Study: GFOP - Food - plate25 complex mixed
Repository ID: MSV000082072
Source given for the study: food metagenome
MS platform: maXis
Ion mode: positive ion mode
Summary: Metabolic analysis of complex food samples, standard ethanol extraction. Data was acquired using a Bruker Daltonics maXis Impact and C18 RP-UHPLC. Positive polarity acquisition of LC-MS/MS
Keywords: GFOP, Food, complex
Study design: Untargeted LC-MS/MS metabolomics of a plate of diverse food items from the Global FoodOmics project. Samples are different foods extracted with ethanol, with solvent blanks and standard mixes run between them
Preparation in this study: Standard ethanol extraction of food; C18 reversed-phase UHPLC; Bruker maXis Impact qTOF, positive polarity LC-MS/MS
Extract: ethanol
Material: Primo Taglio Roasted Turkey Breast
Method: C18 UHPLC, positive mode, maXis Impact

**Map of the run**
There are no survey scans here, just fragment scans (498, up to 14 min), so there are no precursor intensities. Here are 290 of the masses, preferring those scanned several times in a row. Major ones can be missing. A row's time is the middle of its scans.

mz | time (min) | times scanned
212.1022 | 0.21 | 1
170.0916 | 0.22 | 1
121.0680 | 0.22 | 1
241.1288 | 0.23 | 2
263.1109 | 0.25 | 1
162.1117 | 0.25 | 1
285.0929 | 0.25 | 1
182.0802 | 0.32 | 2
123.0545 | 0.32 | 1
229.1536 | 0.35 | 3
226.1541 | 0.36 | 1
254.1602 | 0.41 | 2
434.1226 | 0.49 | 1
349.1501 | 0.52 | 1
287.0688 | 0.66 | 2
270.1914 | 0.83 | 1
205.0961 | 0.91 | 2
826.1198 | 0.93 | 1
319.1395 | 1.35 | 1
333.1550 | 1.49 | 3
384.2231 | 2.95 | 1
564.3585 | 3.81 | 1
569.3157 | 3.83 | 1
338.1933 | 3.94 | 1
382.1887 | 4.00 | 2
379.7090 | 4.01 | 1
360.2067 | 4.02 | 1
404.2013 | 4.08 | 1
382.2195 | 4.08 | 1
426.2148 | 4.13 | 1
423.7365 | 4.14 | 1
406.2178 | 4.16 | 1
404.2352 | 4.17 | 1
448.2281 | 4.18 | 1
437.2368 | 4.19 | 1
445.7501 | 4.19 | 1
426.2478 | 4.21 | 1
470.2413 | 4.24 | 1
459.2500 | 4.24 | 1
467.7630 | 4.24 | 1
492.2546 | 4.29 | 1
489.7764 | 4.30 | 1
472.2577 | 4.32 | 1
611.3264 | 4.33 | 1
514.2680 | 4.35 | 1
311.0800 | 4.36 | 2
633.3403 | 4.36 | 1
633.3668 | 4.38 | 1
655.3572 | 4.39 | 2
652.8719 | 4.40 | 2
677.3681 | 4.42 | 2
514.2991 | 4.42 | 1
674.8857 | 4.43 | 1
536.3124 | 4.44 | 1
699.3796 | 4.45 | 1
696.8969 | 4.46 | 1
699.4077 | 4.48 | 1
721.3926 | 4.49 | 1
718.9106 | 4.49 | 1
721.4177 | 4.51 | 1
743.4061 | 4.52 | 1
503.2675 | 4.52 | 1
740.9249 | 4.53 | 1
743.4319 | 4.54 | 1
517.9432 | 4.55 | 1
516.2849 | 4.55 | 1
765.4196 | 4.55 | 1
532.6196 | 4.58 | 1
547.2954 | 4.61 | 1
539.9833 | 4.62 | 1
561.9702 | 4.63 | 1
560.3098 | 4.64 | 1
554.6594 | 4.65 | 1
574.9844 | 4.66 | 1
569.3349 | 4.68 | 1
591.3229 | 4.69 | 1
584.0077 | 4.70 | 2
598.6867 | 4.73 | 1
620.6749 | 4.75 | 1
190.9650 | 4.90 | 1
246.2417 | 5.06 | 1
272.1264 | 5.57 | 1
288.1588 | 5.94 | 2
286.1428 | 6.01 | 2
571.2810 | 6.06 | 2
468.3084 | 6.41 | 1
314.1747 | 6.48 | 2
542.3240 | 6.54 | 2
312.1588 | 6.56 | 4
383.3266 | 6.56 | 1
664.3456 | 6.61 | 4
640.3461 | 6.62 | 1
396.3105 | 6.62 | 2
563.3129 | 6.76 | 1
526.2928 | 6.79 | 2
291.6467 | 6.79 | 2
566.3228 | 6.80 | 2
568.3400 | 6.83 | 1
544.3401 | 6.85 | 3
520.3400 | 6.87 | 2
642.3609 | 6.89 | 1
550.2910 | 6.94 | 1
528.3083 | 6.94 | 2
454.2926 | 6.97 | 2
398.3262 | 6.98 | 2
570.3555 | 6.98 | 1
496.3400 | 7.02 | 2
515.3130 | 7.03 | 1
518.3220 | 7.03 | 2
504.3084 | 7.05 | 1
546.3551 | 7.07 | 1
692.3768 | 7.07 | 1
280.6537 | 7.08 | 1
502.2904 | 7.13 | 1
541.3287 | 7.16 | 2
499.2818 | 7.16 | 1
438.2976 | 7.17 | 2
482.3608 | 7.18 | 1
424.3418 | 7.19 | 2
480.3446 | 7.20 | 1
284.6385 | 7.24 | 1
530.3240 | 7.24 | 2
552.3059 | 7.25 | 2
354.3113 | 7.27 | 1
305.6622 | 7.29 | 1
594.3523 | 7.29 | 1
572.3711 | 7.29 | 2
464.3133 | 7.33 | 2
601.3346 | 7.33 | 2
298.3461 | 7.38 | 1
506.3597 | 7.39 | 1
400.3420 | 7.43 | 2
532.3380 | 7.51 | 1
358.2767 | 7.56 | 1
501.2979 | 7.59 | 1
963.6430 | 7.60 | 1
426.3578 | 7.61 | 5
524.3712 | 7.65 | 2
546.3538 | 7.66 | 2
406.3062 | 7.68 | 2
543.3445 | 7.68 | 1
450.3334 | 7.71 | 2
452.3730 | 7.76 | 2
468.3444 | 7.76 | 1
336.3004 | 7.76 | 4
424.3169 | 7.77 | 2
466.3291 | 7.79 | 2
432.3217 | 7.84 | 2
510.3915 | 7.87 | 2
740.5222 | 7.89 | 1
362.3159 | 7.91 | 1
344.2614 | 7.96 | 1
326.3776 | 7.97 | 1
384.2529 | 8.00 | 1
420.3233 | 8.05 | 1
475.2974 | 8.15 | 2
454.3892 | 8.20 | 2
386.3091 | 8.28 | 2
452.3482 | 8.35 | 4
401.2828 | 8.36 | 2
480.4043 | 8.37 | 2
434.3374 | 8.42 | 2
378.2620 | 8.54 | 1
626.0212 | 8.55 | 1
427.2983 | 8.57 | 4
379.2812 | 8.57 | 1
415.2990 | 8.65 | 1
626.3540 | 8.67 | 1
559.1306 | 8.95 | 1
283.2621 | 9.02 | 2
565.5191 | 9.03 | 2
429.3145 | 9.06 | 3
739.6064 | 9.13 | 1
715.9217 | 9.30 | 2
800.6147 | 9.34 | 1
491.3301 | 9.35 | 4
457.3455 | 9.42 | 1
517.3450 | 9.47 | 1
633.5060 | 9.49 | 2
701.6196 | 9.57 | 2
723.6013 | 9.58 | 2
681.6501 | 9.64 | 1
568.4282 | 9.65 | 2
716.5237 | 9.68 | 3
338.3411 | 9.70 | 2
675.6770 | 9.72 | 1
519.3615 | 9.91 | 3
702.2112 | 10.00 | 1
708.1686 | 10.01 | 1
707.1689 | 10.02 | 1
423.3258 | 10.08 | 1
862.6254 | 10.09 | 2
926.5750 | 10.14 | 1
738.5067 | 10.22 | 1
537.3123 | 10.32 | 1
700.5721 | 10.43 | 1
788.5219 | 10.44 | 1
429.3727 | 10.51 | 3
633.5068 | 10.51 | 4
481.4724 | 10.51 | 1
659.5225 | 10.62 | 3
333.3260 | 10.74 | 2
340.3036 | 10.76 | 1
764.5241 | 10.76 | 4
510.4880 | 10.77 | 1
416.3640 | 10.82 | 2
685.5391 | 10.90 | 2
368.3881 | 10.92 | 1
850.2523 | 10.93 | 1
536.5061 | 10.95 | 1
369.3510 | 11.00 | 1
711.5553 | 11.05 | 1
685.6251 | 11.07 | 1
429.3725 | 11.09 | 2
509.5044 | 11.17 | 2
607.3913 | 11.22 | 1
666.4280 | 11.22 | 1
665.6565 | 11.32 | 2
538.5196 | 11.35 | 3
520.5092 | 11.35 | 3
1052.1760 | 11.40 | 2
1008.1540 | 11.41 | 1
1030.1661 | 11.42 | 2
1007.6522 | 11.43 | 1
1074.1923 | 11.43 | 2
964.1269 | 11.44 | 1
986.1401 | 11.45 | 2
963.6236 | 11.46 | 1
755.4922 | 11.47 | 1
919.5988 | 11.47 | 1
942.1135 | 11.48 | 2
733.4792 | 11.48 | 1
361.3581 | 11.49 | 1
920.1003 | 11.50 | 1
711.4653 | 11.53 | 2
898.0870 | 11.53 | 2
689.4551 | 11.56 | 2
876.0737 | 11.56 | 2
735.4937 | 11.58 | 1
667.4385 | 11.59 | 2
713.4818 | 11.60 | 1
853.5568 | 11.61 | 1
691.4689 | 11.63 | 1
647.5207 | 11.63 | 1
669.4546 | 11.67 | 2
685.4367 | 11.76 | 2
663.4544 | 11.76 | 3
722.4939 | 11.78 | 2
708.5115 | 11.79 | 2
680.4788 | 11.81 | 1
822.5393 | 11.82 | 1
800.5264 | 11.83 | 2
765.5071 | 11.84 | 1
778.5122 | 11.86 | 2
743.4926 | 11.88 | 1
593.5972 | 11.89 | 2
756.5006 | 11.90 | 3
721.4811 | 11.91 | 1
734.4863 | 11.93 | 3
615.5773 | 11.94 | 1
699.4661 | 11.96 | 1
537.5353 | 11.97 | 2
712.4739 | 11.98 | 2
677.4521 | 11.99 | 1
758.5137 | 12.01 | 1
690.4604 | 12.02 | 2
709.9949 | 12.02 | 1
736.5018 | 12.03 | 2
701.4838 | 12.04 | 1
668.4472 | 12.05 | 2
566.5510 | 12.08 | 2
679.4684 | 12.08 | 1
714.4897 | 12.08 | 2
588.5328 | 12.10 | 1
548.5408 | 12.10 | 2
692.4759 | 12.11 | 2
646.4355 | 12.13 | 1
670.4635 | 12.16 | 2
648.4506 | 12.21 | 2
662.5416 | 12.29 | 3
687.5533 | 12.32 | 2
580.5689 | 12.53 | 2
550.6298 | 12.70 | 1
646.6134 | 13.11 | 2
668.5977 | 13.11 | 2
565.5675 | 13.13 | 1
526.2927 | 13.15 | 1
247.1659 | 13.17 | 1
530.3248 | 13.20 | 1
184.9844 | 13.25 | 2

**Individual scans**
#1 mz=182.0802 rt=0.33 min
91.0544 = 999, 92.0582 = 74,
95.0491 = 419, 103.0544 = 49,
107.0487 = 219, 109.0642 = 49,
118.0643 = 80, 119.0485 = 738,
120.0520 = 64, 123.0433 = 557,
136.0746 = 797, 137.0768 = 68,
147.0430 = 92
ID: Tyrosine, C9H11NO3, [M+H]+, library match (level 2). SMILES c1(CC(N)C(=O)O)ccc(O)cc1.
Peak formulas, by exact mass:
- 147.0430 = C9H7O2+
- 136.0746 = C8H10NO+ tyrosine immonium
- 123.0433 = C7H7O2+
- 119.0485 = C8H7O+
- 118.0643 = C8H8N+
- 109.0642 = C7H9O+ (piece *Cc1ccc(O)cc1)
- 107.0487 = C7H7O+ hydroxybenzyl
- 103.0544 = C8H7+
- 95.0491 = C6H7O+ (piece *c1ccc(O)cc1)
- 91.0544 = C7H7+ benzyl/tropylium

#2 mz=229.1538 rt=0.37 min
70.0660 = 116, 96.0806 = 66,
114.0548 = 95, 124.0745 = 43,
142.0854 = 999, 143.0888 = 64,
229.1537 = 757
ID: [M]+ of C11H21N2O3; best candidate, uncertain: Tmap, CC(C(=O)N1CCCC1C(=O)[O-])[N+](C)(C)C. Estimated probability 0.69.
Possible structures (probability):
- 69% Tmap, CC(C(=O)N1CCCC1C(=O)[O-])[N+](C)(C)C as [M]+
- 3% C[N+](C)(C)CCC(=O)N1CCCC1C(=O)O as [M]+ (in silico)
- 28% none of these
Peak formulas, by exact mass:
- 229.1537 = precursor
- 142.0854 = C7H12NO2+
- 124.0745 = C7H10NO+
- 114.0548 = C5H8NO2+
- 96.0806 = C6H10N+

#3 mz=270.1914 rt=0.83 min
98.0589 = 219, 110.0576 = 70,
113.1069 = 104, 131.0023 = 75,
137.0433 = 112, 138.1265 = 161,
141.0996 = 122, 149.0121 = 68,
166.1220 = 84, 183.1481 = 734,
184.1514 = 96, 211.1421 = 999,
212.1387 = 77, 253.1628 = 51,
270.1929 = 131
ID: [M+H]+ of C12H23N5O2; a weak lead is cyclo(L-Leu-Arg), CC(C)CC1NC(=O)C(CCCNC(=N)N)NC1=O or something close to it. Estimated probability 0.62.
Peak formulas, by exact mass:
- 270.1929 = precursor
- 212.1387 = C10H18N3O2+
- 183.1481 = C10H19N2O+
- 166.1220 = C10H16NO+
- 138.1265 = C9H16N+
- 113.1069 = C6H13N2+
- 98.0589 = C5H8NO+

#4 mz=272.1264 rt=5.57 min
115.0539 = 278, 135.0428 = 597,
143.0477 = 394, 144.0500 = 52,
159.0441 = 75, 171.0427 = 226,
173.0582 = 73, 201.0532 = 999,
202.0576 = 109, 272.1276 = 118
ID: [M+H]+, C16H17NO3, O=C(C=CC=Cc1ccc2c(c1)OCO2)N1CCCC1, Piperyline [level 2].
Peak formulas, by exact mass:
- 272.1276 = precursor
- 201.0532 = C12H9O3+ (piece *C(=O)C=CC=Cc1ccc2c(c1)OCO2)
- 173.0582 = C11H9O2+ (piece *C=CC=Cc1ccc2c(c1)OCO2)
- 171.0427 = C11H7O2+
- 159.0441 = C10H7O2+
- 143.0477 = C10H7O+
- 135.0428 = C8H7O2+
- 115.0539 = C9H7+

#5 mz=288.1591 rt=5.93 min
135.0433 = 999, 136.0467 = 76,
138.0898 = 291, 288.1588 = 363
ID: Neutral formula C17H21NO3 ([M+H]+); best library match Piperanine, SMILES O=C(C=CCCc1ccc2c(c1)OCO2)N1CCCCC1.
Peak formulas, by exact mass:
- 288.1588 = precursor
- 138.0898 = C8H12NO+ (piece *C=CC(=O)N1CCCCC1)
- 135.0433 = C8H7O2+ methylenedioxybenzyl or methoxybenzoyl

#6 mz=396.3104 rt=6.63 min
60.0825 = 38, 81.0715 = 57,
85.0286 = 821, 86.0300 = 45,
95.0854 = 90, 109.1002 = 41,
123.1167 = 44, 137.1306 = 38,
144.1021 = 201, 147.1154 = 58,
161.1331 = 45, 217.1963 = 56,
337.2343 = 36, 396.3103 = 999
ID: Level 3: CAR 16:2 | C23H41NO4 | [M+H]+.
Peak formulas, by exact mass:
- 396.3103 = precursor
- 337.2343 = C20H33O4+
- 147.1154 = C11H15+
- 144.1021 = C7H14NO2+
- 123.1167 = C9H15+
- 109.1002 = C8H13+
- 95.0854 = C7H11+
- 85.0286 = C4H5O2+

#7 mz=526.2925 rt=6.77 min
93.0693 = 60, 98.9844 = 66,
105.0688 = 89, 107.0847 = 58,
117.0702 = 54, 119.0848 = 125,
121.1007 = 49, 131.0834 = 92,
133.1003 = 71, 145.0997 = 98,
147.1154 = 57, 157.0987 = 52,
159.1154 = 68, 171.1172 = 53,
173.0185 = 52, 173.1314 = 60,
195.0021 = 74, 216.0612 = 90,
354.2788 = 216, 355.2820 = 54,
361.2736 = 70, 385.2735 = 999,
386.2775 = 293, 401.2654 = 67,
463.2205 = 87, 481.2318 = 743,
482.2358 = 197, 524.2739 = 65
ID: Lipid: LPE 22:6 (C27H44NO7P, [M+H]+).
Peak formulas, by exact mass:
- 481.2318 = C25H38O7P+
- 463.2205 = C25H36O6P+
- 385.2735 = C25H37O3+
- 361.2736 = C23H37O3+
- 354.2788 = C24H36NO+
- 216.0612 = C5H15NO6P+
- 173.1314 = C13H17+
- 159.1154 = C12H15+
- 147.1154 = C11H15+
- 145.0997 = C11H13+
- 133.1003 = C10H13+
- 121.1007 = C9H13+
- 119.0848 = C9H11+
- 117.0702 = C9H9+
- 107.0847 = C8H11+
- 105.0688 = C8H9+
- 98.9844 = H4O4P+
- 93.0693 = C7H9+

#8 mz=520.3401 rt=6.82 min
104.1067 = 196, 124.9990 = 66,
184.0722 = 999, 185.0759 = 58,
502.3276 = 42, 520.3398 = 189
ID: lysophosphatidylcholine; LPC 18:2; C26H50NO7P; [M+H]+. Double-bond position and branching are not determined.
Peak formulas, by exact mass:
- 520.3398 = precursor
- 502.3276 = C26H49NO6P+
- 184.0722 = C5H15NO4P+
- 124.9990 = C2H6O4P+
- 104.1067 = C5H14NO+

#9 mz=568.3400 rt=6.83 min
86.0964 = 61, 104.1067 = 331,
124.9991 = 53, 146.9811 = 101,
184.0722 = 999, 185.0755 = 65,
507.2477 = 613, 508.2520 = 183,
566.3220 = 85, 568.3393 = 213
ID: Probably LPC 22:6, C30H50NO7P, as [M+H]+. Estimated probability 0.78.
Peak formulas, by exact mass:
- 568.3393 = precursor
- 184.0722 = C5H15NO4P+
- 124.9991 = C2H6O4P+
- 104.1067 = C5H14NO+
- 86.0964 = C5H12N+

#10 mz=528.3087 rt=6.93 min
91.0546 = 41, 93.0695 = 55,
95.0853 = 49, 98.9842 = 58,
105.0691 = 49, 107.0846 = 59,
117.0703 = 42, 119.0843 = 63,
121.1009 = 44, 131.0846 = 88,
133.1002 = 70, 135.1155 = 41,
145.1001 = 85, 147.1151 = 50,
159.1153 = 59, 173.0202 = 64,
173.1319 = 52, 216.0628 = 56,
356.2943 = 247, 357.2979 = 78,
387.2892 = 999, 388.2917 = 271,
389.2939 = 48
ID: Fragments are those of a lysophosphatidylethanolamine. Mass fits LPE 22:5, C27H46NO7P, as [M+H]+. Double-bond position and branching are not determined.
Peak formulas, by exact mass:
- 387.2892 = C25H39O3+
- 356.2943 = C24H38NO+
- 216.0628 = C5H15NO6P+
- 173.1319 = C13H17+
- 173.0202 = C3H10O6P+
- 159.1153 = C12H15+
- 145.1001 = C11H13+
- 135.1155 = C10H15+
- 133.1002 = C10H13+
- 131.0846 = C10H11+
- 121.1009 = C9H13+
- 119.0843 = C9H11+
- 117.0703 = C9H9+
- 107.0846 = C8H11+
- 105.0691 = C8H9+
- 98.9842 = H4O4P+
- 95.0853 = C7H11+
- 93.0695 = C7H9+
- 91.0546 = C7H7+

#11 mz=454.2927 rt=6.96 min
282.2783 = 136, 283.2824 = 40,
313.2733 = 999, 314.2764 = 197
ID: [M+H]+ of LPE 16:0, C21H44NO7P (rule-based lipid annotation).
Peak formulas, by exact mass:
- 313.2733 = C19H37O3+
- 282.2783 = C18H36NO+

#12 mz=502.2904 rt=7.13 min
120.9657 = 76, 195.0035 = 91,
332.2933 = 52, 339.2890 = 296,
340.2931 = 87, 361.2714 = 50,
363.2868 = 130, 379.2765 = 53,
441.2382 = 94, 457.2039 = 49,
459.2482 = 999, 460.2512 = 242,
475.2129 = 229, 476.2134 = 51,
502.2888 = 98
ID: Level 3: C23H46NO7P | [M+Na]+ | LPE 18:1 or isomer.
Peak formulas, by exact mass:
- 502.2888 = precursor
- 459.2482 = C21H41NaO7P+
- 441.2382 = C21H39NaO6P+
- 363.2868 = C21H40NaO3+
- 361.2714 = C21H38NaO3+
- 339.2890 = C21H39O3+

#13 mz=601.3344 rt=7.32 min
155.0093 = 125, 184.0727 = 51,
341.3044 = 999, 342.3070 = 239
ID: Probably LPI 18:0, C27H53O12P, as [M+H]+. Estimated probability 0.78.
Peak formulas, by exact mass:
- 341.3044 = C21H41O3+
- 155.0093 = C3H8O5P+

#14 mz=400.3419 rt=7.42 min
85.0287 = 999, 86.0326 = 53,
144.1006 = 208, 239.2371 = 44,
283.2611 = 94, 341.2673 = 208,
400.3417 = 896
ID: CAR 16:0, C23H45NO4, [M+H]+; acylcarnitine by its class-specific fragments.
Peak formulas, by exact mass:
- 400.3417 = precursor
- 341.2673 = C20H37O4+
- 283.2611 = C18H35O2+
- 239.2371 = C16H31O+
- 144.1006 = C7H14NO2+
- 85.0287 = C4H5O2+

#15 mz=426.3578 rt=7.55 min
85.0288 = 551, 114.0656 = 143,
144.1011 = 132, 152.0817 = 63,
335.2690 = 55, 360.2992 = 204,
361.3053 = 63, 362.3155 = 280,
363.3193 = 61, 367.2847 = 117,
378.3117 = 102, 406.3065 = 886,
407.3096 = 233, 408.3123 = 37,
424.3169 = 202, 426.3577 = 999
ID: Level 3: CAR 18:1 | C25H47NO4 | [M+H]+.
Peak formulas, by exact mass:
- 426.3577 = precursor
- 378.3117 = C24H42O3+•
- 367.2847 = C22H39O4+
- 362.3155 = C24H42O2+•
- 360.2992 = C24H40O2+•
- 144.1011 = C7H14NO2+
- 85.0288 = C4H5O2+

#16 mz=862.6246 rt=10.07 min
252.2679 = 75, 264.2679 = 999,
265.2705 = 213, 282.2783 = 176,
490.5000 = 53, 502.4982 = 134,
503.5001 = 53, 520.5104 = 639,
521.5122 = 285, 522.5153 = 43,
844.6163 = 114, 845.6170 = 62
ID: Hex2Cer 18:1;O2/16:0, C46H87NO13, [M+H]+ (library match).
Peak formulas, by exact mass:
- 502.4982 = C34H64NO+
- 282.2783 = C18H36NO+
- 264.2679 = C18H34N+
- 252.2679 = C17H34N+

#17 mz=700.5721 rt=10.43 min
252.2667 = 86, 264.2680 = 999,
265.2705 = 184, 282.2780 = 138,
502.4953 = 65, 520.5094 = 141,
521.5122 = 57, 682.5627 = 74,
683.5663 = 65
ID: [M+H]+ of HexCer 18:1;O2/16:0, C40H77NO8 (rule-based lipid annotation). Double-bond positions are not determined.
Peak formulas, by exact mass:
- 682.5627 = C40H76NO7+
- 520.5094 = C34H66NO2+
- 502.4953 = C34H64NO+
- 282.2780 = C18H36NO+
- 264.2680 = C18H34N+
- 252.2667 = C17H34N+

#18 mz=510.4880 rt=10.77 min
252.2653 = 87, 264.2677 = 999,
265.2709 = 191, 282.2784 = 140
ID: [M+H]+ of Cer 18:1;O2/14:0, C32H63NO3 (rule-based lipid annotation). Double-bond positions are not determined.
Peak formulas, by exact mass:
- 282.2784 = C18H36NO+
- 264.2677 = C18H34N+

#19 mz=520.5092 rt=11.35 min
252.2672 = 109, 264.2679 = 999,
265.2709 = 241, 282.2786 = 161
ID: [M+H-H2O]+ of Cer 18:1;O2/16:0, C34H67NO3 (rule-based lipid annotation).
Peak formulas, by exact mass:
- 282.2786 = C18H36NO+
- 264.2679 = C18H34N+
- 252.2672 = C17H34N+

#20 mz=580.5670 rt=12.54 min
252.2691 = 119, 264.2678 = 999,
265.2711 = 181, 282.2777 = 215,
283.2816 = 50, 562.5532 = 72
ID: Cer 18:1;O2/19:0, C37H73NO3, [M+H]+; ceramide by its class-specific fragments.
Peak formulas, by exact mass:
- 562.5532 = C37H72NO2+
- 282.2777 = C18H36NO+
- 264.2678 = C18H34N+

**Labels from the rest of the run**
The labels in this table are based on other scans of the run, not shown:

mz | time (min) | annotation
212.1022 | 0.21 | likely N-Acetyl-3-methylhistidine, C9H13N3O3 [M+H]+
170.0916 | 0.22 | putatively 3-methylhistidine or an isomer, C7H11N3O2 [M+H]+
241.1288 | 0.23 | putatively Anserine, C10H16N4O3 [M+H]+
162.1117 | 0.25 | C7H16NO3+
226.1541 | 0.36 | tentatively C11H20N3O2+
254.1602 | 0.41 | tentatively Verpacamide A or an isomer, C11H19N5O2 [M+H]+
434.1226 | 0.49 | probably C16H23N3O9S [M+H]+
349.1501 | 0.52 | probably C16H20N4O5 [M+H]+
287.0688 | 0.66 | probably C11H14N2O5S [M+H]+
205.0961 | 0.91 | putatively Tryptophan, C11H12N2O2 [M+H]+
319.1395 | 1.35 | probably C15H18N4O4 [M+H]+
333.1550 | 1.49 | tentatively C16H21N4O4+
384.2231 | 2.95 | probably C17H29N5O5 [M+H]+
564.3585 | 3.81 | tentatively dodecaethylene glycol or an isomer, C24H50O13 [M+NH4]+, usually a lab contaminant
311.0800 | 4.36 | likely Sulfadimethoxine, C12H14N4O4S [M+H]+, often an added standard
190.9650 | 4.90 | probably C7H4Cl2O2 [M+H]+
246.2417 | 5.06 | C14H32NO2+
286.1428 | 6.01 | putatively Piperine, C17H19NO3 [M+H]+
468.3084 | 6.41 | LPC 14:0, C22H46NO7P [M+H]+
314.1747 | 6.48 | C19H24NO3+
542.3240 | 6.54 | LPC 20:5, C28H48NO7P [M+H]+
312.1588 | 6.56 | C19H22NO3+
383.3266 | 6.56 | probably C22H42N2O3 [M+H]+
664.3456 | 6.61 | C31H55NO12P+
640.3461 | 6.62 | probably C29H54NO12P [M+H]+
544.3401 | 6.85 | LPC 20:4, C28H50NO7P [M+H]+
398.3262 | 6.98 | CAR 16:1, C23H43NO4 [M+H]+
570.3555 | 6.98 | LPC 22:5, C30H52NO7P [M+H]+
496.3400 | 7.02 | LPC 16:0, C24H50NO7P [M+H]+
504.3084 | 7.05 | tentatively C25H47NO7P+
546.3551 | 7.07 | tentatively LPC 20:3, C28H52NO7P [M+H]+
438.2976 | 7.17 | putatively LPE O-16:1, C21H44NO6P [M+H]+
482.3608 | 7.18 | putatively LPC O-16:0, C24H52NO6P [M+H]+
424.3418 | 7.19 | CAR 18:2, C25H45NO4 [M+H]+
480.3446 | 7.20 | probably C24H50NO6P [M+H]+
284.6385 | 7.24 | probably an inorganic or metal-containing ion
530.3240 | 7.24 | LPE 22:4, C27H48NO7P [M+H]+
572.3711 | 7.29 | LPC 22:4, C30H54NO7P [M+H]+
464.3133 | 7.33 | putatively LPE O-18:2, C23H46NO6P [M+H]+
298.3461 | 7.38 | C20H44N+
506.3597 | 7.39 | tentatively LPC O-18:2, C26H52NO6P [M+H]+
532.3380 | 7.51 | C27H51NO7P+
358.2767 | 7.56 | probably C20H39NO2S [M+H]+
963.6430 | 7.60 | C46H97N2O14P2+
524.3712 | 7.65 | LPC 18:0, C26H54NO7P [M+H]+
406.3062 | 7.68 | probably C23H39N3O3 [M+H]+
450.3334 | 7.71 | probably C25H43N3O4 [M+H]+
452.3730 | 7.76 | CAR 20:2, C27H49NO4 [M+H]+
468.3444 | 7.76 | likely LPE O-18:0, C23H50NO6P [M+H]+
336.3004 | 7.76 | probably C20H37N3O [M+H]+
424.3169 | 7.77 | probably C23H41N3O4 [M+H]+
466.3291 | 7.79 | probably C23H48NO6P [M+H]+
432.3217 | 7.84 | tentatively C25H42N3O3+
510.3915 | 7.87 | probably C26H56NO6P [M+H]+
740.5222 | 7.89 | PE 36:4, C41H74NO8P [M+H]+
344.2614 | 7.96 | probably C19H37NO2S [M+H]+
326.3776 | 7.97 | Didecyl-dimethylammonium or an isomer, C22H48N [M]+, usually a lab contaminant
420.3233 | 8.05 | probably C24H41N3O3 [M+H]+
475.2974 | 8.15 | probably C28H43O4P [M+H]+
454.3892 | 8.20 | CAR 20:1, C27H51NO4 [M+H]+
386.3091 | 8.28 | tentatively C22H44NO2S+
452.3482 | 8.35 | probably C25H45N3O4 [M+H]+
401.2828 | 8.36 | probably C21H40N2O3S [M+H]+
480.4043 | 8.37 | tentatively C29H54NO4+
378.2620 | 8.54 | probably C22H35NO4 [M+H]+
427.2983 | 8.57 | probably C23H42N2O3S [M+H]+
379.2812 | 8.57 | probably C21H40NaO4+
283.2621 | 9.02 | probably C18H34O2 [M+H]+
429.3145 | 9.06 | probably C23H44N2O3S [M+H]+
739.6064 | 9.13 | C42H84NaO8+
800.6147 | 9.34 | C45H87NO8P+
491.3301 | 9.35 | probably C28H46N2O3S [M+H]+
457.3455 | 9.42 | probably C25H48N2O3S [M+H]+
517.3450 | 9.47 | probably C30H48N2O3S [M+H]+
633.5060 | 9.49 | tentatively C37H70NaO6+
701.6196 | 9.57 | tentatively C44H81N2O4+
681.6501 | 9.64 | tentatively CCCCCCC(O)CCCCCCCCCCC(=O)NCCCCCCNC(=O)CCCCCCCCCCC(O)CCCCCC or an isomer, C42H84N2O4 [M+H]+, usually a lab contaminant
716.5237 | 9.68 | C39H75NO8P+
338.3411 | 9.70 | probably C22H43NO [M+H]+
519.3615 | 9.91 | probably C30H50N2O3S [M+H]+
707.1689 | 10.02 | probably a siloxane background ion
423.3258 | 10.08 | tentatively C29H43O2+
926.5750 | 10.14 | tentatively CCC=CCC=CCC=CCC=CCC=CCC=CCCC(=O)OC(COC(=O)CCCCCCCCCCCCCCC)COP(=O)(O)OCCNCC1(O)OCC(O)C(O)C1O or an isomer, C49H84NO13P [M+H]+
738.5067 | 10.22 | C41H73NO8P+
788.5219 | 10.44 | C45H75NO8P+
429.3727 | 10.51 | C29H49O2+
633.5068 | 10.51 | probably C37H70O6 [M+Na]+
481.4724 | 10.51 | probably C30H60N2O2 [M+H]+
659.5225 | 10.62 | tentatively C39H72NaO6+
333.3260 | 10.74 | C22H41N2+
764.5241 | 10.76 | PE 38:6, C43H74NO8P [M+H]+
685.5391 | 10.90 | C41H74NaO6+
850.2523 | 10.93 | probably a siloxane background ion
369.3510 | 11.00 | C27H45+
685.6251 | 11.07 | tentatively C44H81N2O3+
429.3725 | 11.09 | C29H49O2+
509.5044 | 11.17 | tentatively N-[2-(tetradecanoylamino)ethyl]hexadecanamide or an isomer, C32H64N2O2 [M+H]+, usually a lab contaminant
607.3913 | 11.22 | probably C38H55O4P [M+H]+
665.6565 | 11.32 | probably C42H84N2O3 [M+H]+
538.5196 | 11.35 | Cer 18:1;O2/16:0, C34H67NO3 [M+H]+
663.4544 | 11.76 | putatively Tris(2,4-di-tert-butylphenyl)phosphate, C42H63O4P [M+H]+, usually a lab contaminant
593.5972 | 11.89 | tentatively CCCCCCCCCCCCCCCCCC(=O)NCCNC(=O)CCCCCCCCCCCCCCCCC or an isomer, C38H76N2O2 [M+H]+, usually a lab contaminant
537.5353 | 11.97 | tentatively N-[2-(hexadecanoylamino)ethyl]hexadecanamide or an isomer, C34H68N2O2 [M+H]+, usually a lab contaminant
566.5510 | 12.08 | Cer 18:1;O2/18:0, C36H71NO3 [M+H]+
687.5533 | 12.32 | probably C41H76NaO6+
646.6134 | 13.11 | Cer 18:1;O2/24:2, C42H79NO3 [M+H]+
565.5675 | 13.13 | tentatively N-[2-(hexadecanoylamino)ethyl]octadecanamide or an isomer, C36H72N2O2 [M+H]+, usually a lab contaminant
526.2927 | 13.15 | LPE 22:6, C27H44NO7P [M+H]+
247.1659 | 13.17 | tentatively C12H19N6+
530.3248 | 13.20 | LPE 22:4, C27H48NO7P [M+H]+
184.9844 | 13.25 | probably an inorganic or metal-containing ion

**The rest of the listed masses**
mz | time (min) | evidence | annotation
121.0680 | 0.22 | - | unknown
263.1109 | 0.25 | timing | probably [M+Na]+ of the molecule that gives 241.1288 (putatively Anserine)
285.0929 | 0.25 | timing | probably [M+2Na-H]+ of the molecule that gives 241.1288 (putatively Anserine)
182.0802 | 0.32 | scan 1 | putatively Tyrosine, C9H11NO3 [M+H]+
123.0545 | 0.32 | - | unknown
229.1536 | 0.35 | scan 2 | tentatively Tmap, C11H21N2O3 [M]+
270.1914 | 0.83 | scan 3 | tentatively cyclo(L-Leu-Arg) or an isomer, C12H23N5O2 [M+H]+
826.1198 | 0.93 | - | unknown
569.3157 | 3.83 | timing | probably [M+Na]+ of the molecule that gives 564.3585 (tentatively dodecaethylene glycol or an isomer), usually a lab contaminant
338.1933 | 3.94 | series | probably a PEG-type polymer or detergent, one of a series with steps of C2H4O
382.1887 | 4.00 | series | probably a PEG-type polymer or detergent, one of a series with steps of C2H4O
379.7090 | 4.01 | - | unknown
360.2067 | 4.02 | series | probably a PEG-type polymer or detergent, one of a series with steps of C2H4O
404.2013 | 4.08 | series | probably a PEG-type polymer or detergent, one of a series with steps of C2H4O
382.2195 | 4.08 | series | probably a PEG-type polymer or detergent, one of a series with steps of C2H4O
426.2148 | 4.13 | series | probably a PEG-type polymer or detergent, one of a series with steps of C2H4O
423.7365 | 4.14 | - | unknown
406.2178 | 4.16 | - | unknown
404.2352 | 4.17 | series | probably a PEG-type polymer or detergent, one of a series with steps of C2H4O
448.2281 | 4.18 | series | probably a PEG-type polymer or detergent, one of a series with steps of C2H4O
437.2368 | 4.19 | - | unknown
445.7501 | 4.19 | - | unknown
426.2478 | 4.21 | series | probably a PEG-type polymer or detergent, one of a series with steps of C2H4O
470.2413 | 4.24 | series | probably a PEG-type polymer or detergent, one of a series with steps of C2H4O
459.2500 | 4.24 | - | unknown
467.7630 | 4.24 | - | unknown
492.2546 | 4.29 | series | probably a PEG-type polymer or detergent, one of a series with steps of C2H4O
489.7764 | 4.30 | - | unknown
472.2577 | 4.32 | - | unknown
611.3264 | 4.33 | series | probably a PEG-type polymer or detergent, one of a series with steps of C2H4O
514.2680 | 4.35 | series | probably a PEG-type polymer or detergent, one of a series with steps of C2H4O
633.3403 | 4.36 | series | probably a PEG-type polymer or detergent, one of a series with steps of C2H4O
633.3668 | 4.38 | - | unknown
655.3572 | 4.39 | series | probably a PEG-type polymer or detergent, one of a series with steps of C2H4O
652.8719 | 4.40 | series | probably a PEG-type polymer or detergent, one of a series with steps of C2H4O
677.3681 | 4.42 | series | probably a PEG-type polymer or detergent, one of a series with steps of C2H4O
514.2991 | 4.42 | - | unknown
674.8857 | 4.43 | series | probably a PEG-type polymer or detergent, one of a series with steps of C2H4O
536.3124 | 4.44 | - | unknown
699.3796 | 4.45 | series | probably a PEG-type polymer or detergent, one of a series with steps of C2H4O
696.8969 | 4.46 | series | probably a PEG-type polymer or detergent, one of a series with steps of C2H4O
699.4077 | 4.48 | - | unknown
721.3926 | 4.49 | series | probably a PEG-type polymer or detergent, one of a series with steps of C2H4O
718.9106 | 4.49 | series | probably a PEG-type polymer or detergent, one of a series with steps of C2H4O
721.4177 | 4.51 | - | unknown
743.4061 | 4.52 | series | probably a PEG-type polymer or detergent, one of a series with steps of C2H4O
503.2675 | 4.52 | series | probably a PEG-type polymer or detergent, one of a series with steps of C2H4O
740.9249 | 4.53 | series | probably a PEG-type polymer or detergent, one of a series with steps of C2H4O
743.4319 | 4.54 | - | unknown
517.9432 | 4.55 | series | probably a PEG-type polymer or detergent, one of a series with steps of C2H4O
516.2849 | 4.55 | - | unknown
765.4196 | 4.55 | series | probably a PEG-type polymer or detergent, one of a series with steps of C2H4O
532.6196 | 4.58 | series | probably a PEG-type polymer or detergent, one of a series with steps of C2H4O
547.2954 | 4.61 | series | probably a PEG-type polymer or detergent, one of a series with steps of C2H4O
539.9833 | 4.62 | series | probably a PEG-type polymer or detergent, one of a series with steps of C2H4O
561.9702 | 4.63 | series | probably a PEG-type polymer or detergent, one of a series with steps of C2H4O
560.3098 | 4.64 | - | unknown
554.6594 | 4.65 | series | probably a PEG-type polymer or detergent, one of a series with steps of C2H4O
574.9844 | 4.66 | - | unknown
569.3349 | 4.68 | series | probably a PEG-type polymer or detergent, one of a series with steps of C2H4O
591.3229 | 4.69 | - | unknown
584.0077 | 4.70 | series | probably a PEG-type polymer or detergent, one of a series with steps of C2H4O
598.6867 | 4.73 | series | probably a PEG-type polymer or detergent, one of a series with steps of C2H4O
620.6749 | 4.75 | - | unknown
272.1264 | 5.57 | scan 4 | putatively Piperyline, C16H17NO3 [M+H]+
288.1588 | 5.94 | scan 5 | putatively Piperanine, C17H21NO3 [M+H]+
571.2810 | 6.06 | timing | probably [2M+H]+ of the molecule that gives 286.1428 (putatively Piperine)
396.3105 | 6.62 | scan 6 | CAR 16:2, C23H41NO4 [M+H]+
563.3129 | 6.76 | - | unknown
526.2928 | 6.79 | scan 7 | LPE 22:6, C27H44NO7P [M+H]+
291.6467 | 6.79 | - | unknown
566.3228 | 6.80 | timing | probably [M+Na]+ of the molecule that gives 544.3401 (LPC 20:4)
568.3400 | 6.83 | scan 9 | likely LPC 22:6, C30H50NO7P [M+H]+
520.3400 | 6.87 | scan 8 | LPC 18:2, C26H50NO7P [M+H]+
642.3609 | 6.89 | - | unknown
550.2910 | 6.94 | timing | probably [M+Na]+ of the molecule that gives 528.3083 (LPE 22:5)
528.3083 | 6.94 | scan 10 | LPE 22:5, C27H46NO7P [M+H]+
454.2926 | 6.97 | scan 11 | LPE 16:0, C21H44NO7P [M+H]+
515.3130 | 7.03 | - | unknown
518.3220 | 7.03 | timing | probably [M+Na]+ of the molecule that gives 496.3400 (LPC 16:0)
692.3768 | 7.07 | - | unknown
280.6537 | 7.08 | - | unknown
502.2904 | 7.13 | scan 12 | tentatively LPE 18:1 or an isomer, C23H46NO7P [M+Na]+
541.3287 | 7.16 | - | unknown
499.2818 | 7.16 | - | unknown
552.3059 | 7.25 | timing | probably [M+Na]+ of the molecule that gives 530.3240 (LPE 22:4)
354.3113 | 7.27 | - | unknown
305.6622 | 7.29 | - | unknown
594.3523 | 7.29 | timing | probably [M+Na]+ of the molecule that gives 572.3711 (LPC 22:4)
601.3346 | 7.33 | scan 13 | likely LPI 18:0, C27H53O12P [M+H]+
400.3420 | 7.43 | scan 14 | CAR 16:0, C23H45NO4 [M+H]+
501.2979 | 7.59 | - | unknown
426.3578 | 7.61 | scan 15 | CAR 18:1, C25H47NO4 [M+H]+
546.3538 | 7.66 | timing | probably [M+Na]+ of the molecule that gives 524.3712 (LPC 18:0)
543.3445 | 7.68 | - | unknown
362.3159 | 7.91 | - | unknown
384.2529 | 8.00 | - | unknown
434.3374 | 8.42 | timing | probably [M+H-H2O]+ of the molecule that gives 452.3482 (C25H45N3O4)
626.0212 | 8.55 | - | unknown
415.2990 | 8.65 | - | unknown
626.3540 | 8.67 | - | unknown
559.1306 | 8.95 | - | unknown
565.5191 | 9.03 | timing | probably [2M+H]+ of the molecule that gives 283.2621 (C18H34O2)
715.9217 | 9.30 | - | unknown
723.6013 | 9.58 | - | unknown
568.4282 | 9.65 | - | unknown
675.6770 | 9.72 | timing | probably [2M+H]+ of the molecule that gives 338.3411 (C22H43NO)
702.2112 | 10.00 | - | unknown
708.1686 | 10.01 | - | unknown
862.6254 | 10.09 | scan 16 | putatively Hex2Cer 18:1;O2/16:0, C46H87NO13 [M+H]+
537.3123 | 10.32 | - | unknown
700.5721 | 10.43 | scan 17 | HexCer 18:1;O2/16:0, C40H77NO8 [M+H]+
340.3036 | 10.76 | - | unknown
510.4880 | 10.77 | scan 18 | Cer 18:1;O2/14:0, C32H63NO3 [M+H]+
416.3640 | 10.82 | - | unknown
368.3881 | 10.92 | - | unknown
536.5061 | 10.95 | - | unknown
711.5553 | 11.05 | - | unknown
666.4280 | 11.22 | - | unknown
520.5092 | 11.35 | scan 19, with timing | probably [M+H-H2O]+ of the molecule that gives 538.5196 (Cer 18:1;O2/16:0)
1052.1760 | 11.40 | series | probably a PEG-type polymer or detergent, one of a series with steps of C2H4O
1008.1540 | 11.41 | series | probably a PEG-type polymer or detergent, one of a series with steps of C2H4O
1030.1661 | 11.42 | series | probably a PEG-type polymer or detergent, one of a series with steps of C2H4O
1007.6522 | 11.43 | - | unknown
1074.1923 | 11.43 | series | probably a PEG-type polymer or detergent, one of a series with steps of C2H4O
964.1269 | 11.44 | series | probably a PEG-type polymer or detergent, one of a series with steps of C2H4O
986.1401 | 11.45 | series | probably a PEG-type polymer or detergent, one of a series with steps of C2H4O
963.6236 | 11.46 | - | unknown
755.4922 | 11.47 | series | probably a PEG-type polymer or detergent, one of a series with steps of C2H4O
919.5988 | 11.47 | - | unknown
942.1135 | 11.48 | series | probably a PEG-type polymer or detergent, one of a series with steps of C2H4O
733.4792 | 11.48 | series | probably a PEG-type polymer or detergent, one of a series with steps of C2H4O
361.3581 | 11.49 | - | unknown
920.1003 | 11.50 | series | probably a PEG-type polymer or detergent, one of a series with steps of C2H4O
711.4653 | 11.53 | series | probably a PEG-type polymer or detergent, one of a series with steps of C2H4O
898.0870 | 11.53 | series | probably a PEG-type polymer or detergent, one of a series with steps of C2H4O
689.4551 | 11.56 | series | probably a PEG-type polymer or detergent, one of a series with steps of C2H4O
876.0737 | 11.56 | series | probably a PEG-type polymer or detergent, one of a series with steps of C2H4O
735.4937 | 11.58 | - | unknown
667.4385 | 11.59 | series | probably a PEG-type polymer or detergent, one of a series with steps of C2H4O
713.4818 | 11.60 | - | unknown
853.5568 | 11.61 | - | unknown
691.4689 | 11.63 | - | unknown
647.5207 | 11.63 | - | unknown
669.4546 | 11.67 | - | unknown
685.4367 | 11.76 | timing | probably [M+Na]+ of the molecule that gives 663.4544 (putatively Tris(2,4-di-tert-butylphenyl)phosphate), usually a lab contaminant
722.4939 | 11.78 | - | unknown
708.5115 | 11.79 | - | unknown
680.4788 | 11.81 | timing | probably [M+NH4]+ of the molecule that gives 663.4544 (putatively Tris(2,4-di-tert-butylphenyl)phosphate), usually a lab contaminant
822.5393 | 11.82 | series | probably a PEG-type polymer or detergent, one of a series with steps of C2H4O
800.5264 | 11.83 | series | probably a PEG-type polymer or detergent, one of a series with steps of C2H4O
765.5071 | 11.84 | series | probably a PEG-type polymer or detergent, one of a series with steps of C2H4O
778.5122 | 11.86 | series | probably a PEG-type polymer or detergent, one of a series with steps of C2H4O
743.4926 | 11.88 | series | probably a PEG-type polymer or detergent, one of a series with steps of C2H4O
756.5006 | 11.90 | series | probably a PEG-type polymer or detergent, one of a series with steps of C2H4O
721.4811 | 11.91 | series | probably a PEG-type polymer or detergent, one of a series with steps of C2H4O
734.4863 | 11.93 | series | probably a PEG-type polymer or detergent, one of a series with steps of C2H4O
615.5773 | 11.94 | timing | probably [M+Na]+ of the molecule that gives 593.5972 (C38H76N2O2), usually a lab contaminant
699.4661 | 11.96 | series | probably a PEG-type polymer or detergent, one of a series with steps of C2H4O
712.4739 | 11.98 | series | probably a PEG-type polymer or detergent, one of a series with steps of C2H4O
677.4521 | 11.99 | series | probably a PEG-type polymer or detergent, one of a series with steps of C2H4O
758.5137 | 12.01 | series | probably a PEG-type polymer or detergent, one of a series with steps of C2H4O
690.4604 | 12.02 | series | probably a PEG-type polymer or detergent, one of a series with steps of C2H4O
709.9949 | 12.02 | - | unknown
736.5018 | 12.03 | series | probably a PEG-type polymer or detergent, one of a series with steps of C2H4O
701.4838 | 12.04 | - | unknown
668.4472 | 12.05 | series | probably a PEG-type polymer or detergent, one of a series with steps of C2H4O
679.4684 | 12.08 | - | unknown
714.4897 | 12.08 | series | probably a PEG-type polymer or detergent, one of a series with steps of C2H4O
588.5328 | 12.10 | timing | probably [M+Na]+ of the molecule that gives 566.5510 (Cer 18:1;O2/18:0)
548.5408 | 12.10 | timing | probably [M+H-H2O]+ of the molecule that gives 566.5510 (Cer 18:1;O2/18:0)
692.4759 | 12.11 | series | probably a PEG-type polymer or detergent, one of a series with steps of C2H4O
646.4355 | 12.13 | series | probably a PEG-type polymer or detergent, one of a series with steps of C2H4O
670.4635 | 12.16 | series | probably a PEG-type polymer or detergent, one of a series with steps of C2H4O
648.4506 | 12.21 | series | probably a PEG-type polymer or detergent, one of a series with steps of C2H4O
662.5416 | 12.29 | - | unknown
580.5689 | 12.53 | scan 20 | Cer 18:1;O2/19:0, C37H73NO3 [M+H]+
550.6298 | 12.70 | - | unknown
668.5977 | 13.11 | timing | probably [M+Na]+ of the molecule that gives 646.6134 (Cer 18:1;O2/24:2)

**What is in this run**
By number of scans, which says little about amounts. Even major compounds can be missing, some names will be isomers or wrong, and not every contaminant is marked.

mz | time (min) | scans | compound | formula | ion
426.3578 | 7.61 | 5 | CAR 18:1 | C25H47NO4 | [M+H]+
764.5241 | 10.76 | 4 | PE 38:6 | C43H74NO8P | [M+H]+
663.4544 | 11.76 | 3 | putatively Tris(2,4-di-tert-butylphenyl)phosphate, usually a lab contaminant | C42H63O4P | [M+H]+
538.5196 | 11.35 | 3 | Cer 18:1;O2/16:0 | C34H67NO3 | [M+H]+
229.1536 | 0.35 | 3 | tentatively Tmap | C11H21N2O3 | [M]+
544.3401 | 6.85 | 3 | LPC 20:4 | C28H50NO7P | [M+H]+
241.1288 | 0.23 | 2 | putatively Anserine | C10H16N4O3 | [M+H]+
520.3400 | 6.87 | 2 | LPC 18:2 | C26H50NO7P | [M+H]+
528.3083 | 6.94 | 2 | LPE 22:5 | C27H46NO7P | [M+H]+
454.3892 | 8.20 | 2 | CAR 20:1 | C27H51NO4 | [M+H]+
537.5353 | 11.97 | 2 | tentatively N-[2-(hexadecanoylamino)ethyl]hexadecanamide or an isomer, usually a lab contaminant | C34H68N2O2 | [M+H]+
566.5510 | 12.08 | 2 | Cer 18:1;O2/18:0 | C36H71NO3 | [M+H]+
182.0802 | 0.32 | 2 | putatively Tyrosine | C9H11NO3 | [M+H]+
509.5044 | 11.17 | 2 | tentatively N-[2-(tetradecanoylamino)ethyl]hexadecanamide or an isomer, usually a lab contaminant | C32H64N2O2 | [M+H]+
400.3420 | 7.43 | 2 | CAR 16:0 | C23H45NO4 | [M+H]+
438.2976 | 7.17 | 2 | putatively LPE O-16:1 | C21H44NO6P | [M+H]+
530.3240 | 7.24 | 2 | LPE 22:4 | C27H48NO7P | [M+H]+
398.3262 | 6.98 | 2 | CAR 16:1 | C23H43NO4 | [M+H]+
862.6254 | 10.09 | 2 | putatively Hex2Cer 18:1;O2/16:0 | C46H87NO13 | [M+H]+
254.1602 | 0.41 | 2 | tentatively Verpacamide A or an isomer | C11H19N5O2 | [M+H]+
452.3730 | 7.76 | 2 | CAR 20:2 | C27H49NO4 | [M+H]+
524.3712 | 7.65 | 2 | LPC 18:0 | C26H54NO7P | [M+H]+
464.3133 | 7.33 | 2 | putatively LPE O-18:2 | C23H46NO6P | [M+H]+
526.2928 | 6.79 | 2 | LPE 22:6 | C27H44NO7P | [M+H]+
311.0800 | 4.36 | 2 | likely Sulfadimethoxine, often an added standard | C12H14N4O4S | [M+H]+
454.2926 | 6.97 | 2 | LPE 16:0 | C21H44NO7P | [M+H]+
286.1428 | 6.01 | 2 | putatively Piperine | C17H19NO3 | [M+H]+
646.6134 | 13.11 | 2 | Cer 18:1;O2/24:2 | C42H79NO3 | [M+H]+
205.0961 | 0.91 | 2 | putatively Tryptophan | C11H12N2O2 | [M+H]+
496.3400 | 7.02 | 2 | LPC 16:0 | C24H50NO7P | [M+H]+
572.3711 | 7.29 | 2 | LPC 22:4 | C30H54NO7P | [M+H]+
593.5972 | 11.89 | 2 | tentatively CCCCCCCCCCCCCCCCCC(=O)NCCNC(=O)CCCCCCCCCCCCCCCCC or an isomer, usually a lab contaminant | C38H76N2O2 | [M+H]+
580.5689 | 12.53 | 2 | Cer 18:1;O2/19:0 | C37H73NO3 | [M+H]+
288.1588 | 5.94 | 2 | putatively Piperanine | C17H21NO3 | [M+H]+
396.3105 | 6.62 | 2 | CAR 16:2 | C23H41NO4 | [M+H]+
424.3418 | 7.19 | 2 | CAR 18:2 | C25H45NO4 | [M+H]+
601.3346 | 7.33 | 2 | likely LPI 18:0 | C27H53O12P | [M+H]+
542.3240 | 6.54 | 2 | LPC 20:5 | C28H48NO7P | [M+H]+
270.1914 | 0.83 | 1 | tentatively cyclo(L-Leu-Arg) or an isomer | C12H23N5O2 | [M+H]+
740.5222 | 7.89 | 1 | PE 36:4 | C41H74NO8P | [M+H]+
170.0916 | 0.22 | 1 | putatively 3-methylhistidine or an isomer | C7H11N3O2 | [M+H]+
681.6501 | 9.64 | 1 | tentatively CCCCCCC(O)CCCCCCCCCCC(=O)NCCCCCCNC(=O)CCCCCCCCCCC(O)CCCCCC or an isomer, usually a lab contaminant | C42H84N2O4 | [M+H]+
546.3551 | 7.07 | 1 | tentatively LPC 20:3 | C28H52NO7P | [M+H]+
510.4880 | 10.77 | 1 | Cer 18:1;O2/14:0 | C32H63NO3 | [M+H]+
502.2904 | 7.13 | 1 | tentatively LPE 18:1 or an isomer | C23H46NO7P | [M+Na]+
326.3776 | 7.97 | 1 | Didecyl-dimethylammonium or an isomer, usually a lab contaminant | C22H48N | [M]+
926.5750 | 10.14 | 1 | tentatively CCC=CCC=CCC=CCC=CCC=CCC=CCCC(=O)OC(COC(=O)CCCCCCCCCCCCCCC)COP(=O)(O)OCCNCC1(O)OCC(O)C(O)C1O or an isomer | C49H84NO13P | [M+H]+
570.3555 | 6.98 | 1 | LPC 22:5 | C30H52NO7P | [M+H]+
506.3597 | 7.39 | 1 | tentatively LPC O-18:2 | C26H52NO6P | [M+H]+
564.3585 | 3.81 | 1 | tentatively dodecaethylene glycol or an isomer, usually a lab contaminant | C24H50O13 | [M+NH4]+
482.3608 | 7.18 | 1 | putatively LPC O-16:0 | C24H52NO6P | [M+H]+
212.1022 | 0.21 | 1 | likely N-Acetyl-3-methylhistidine | C9H13N3O3 | [M+H]+
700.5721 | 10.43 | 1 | HexCer 18:1;O2/16:0 | C40H77NO8 | [M+H]+
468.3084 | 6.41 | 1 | LPC 14:0 | C22H46NO7P | [M+H]+
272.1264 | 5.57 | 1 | putatively Piperyline | C16H17NO3 | [M+H]+
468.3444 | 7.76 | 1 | likely LPE O-18:0 | C23H50NO6P | [M+H]+
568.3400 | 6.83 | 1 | likely LPC 22:6 | C30H50NO7P | [M+H]+
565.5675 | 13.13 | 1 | tentatively N-[2-(hexadecanoylamino)ethyl]octadecanamide or an isomer, usually a lab contaminant | C36H72N2O2 | [M+H]+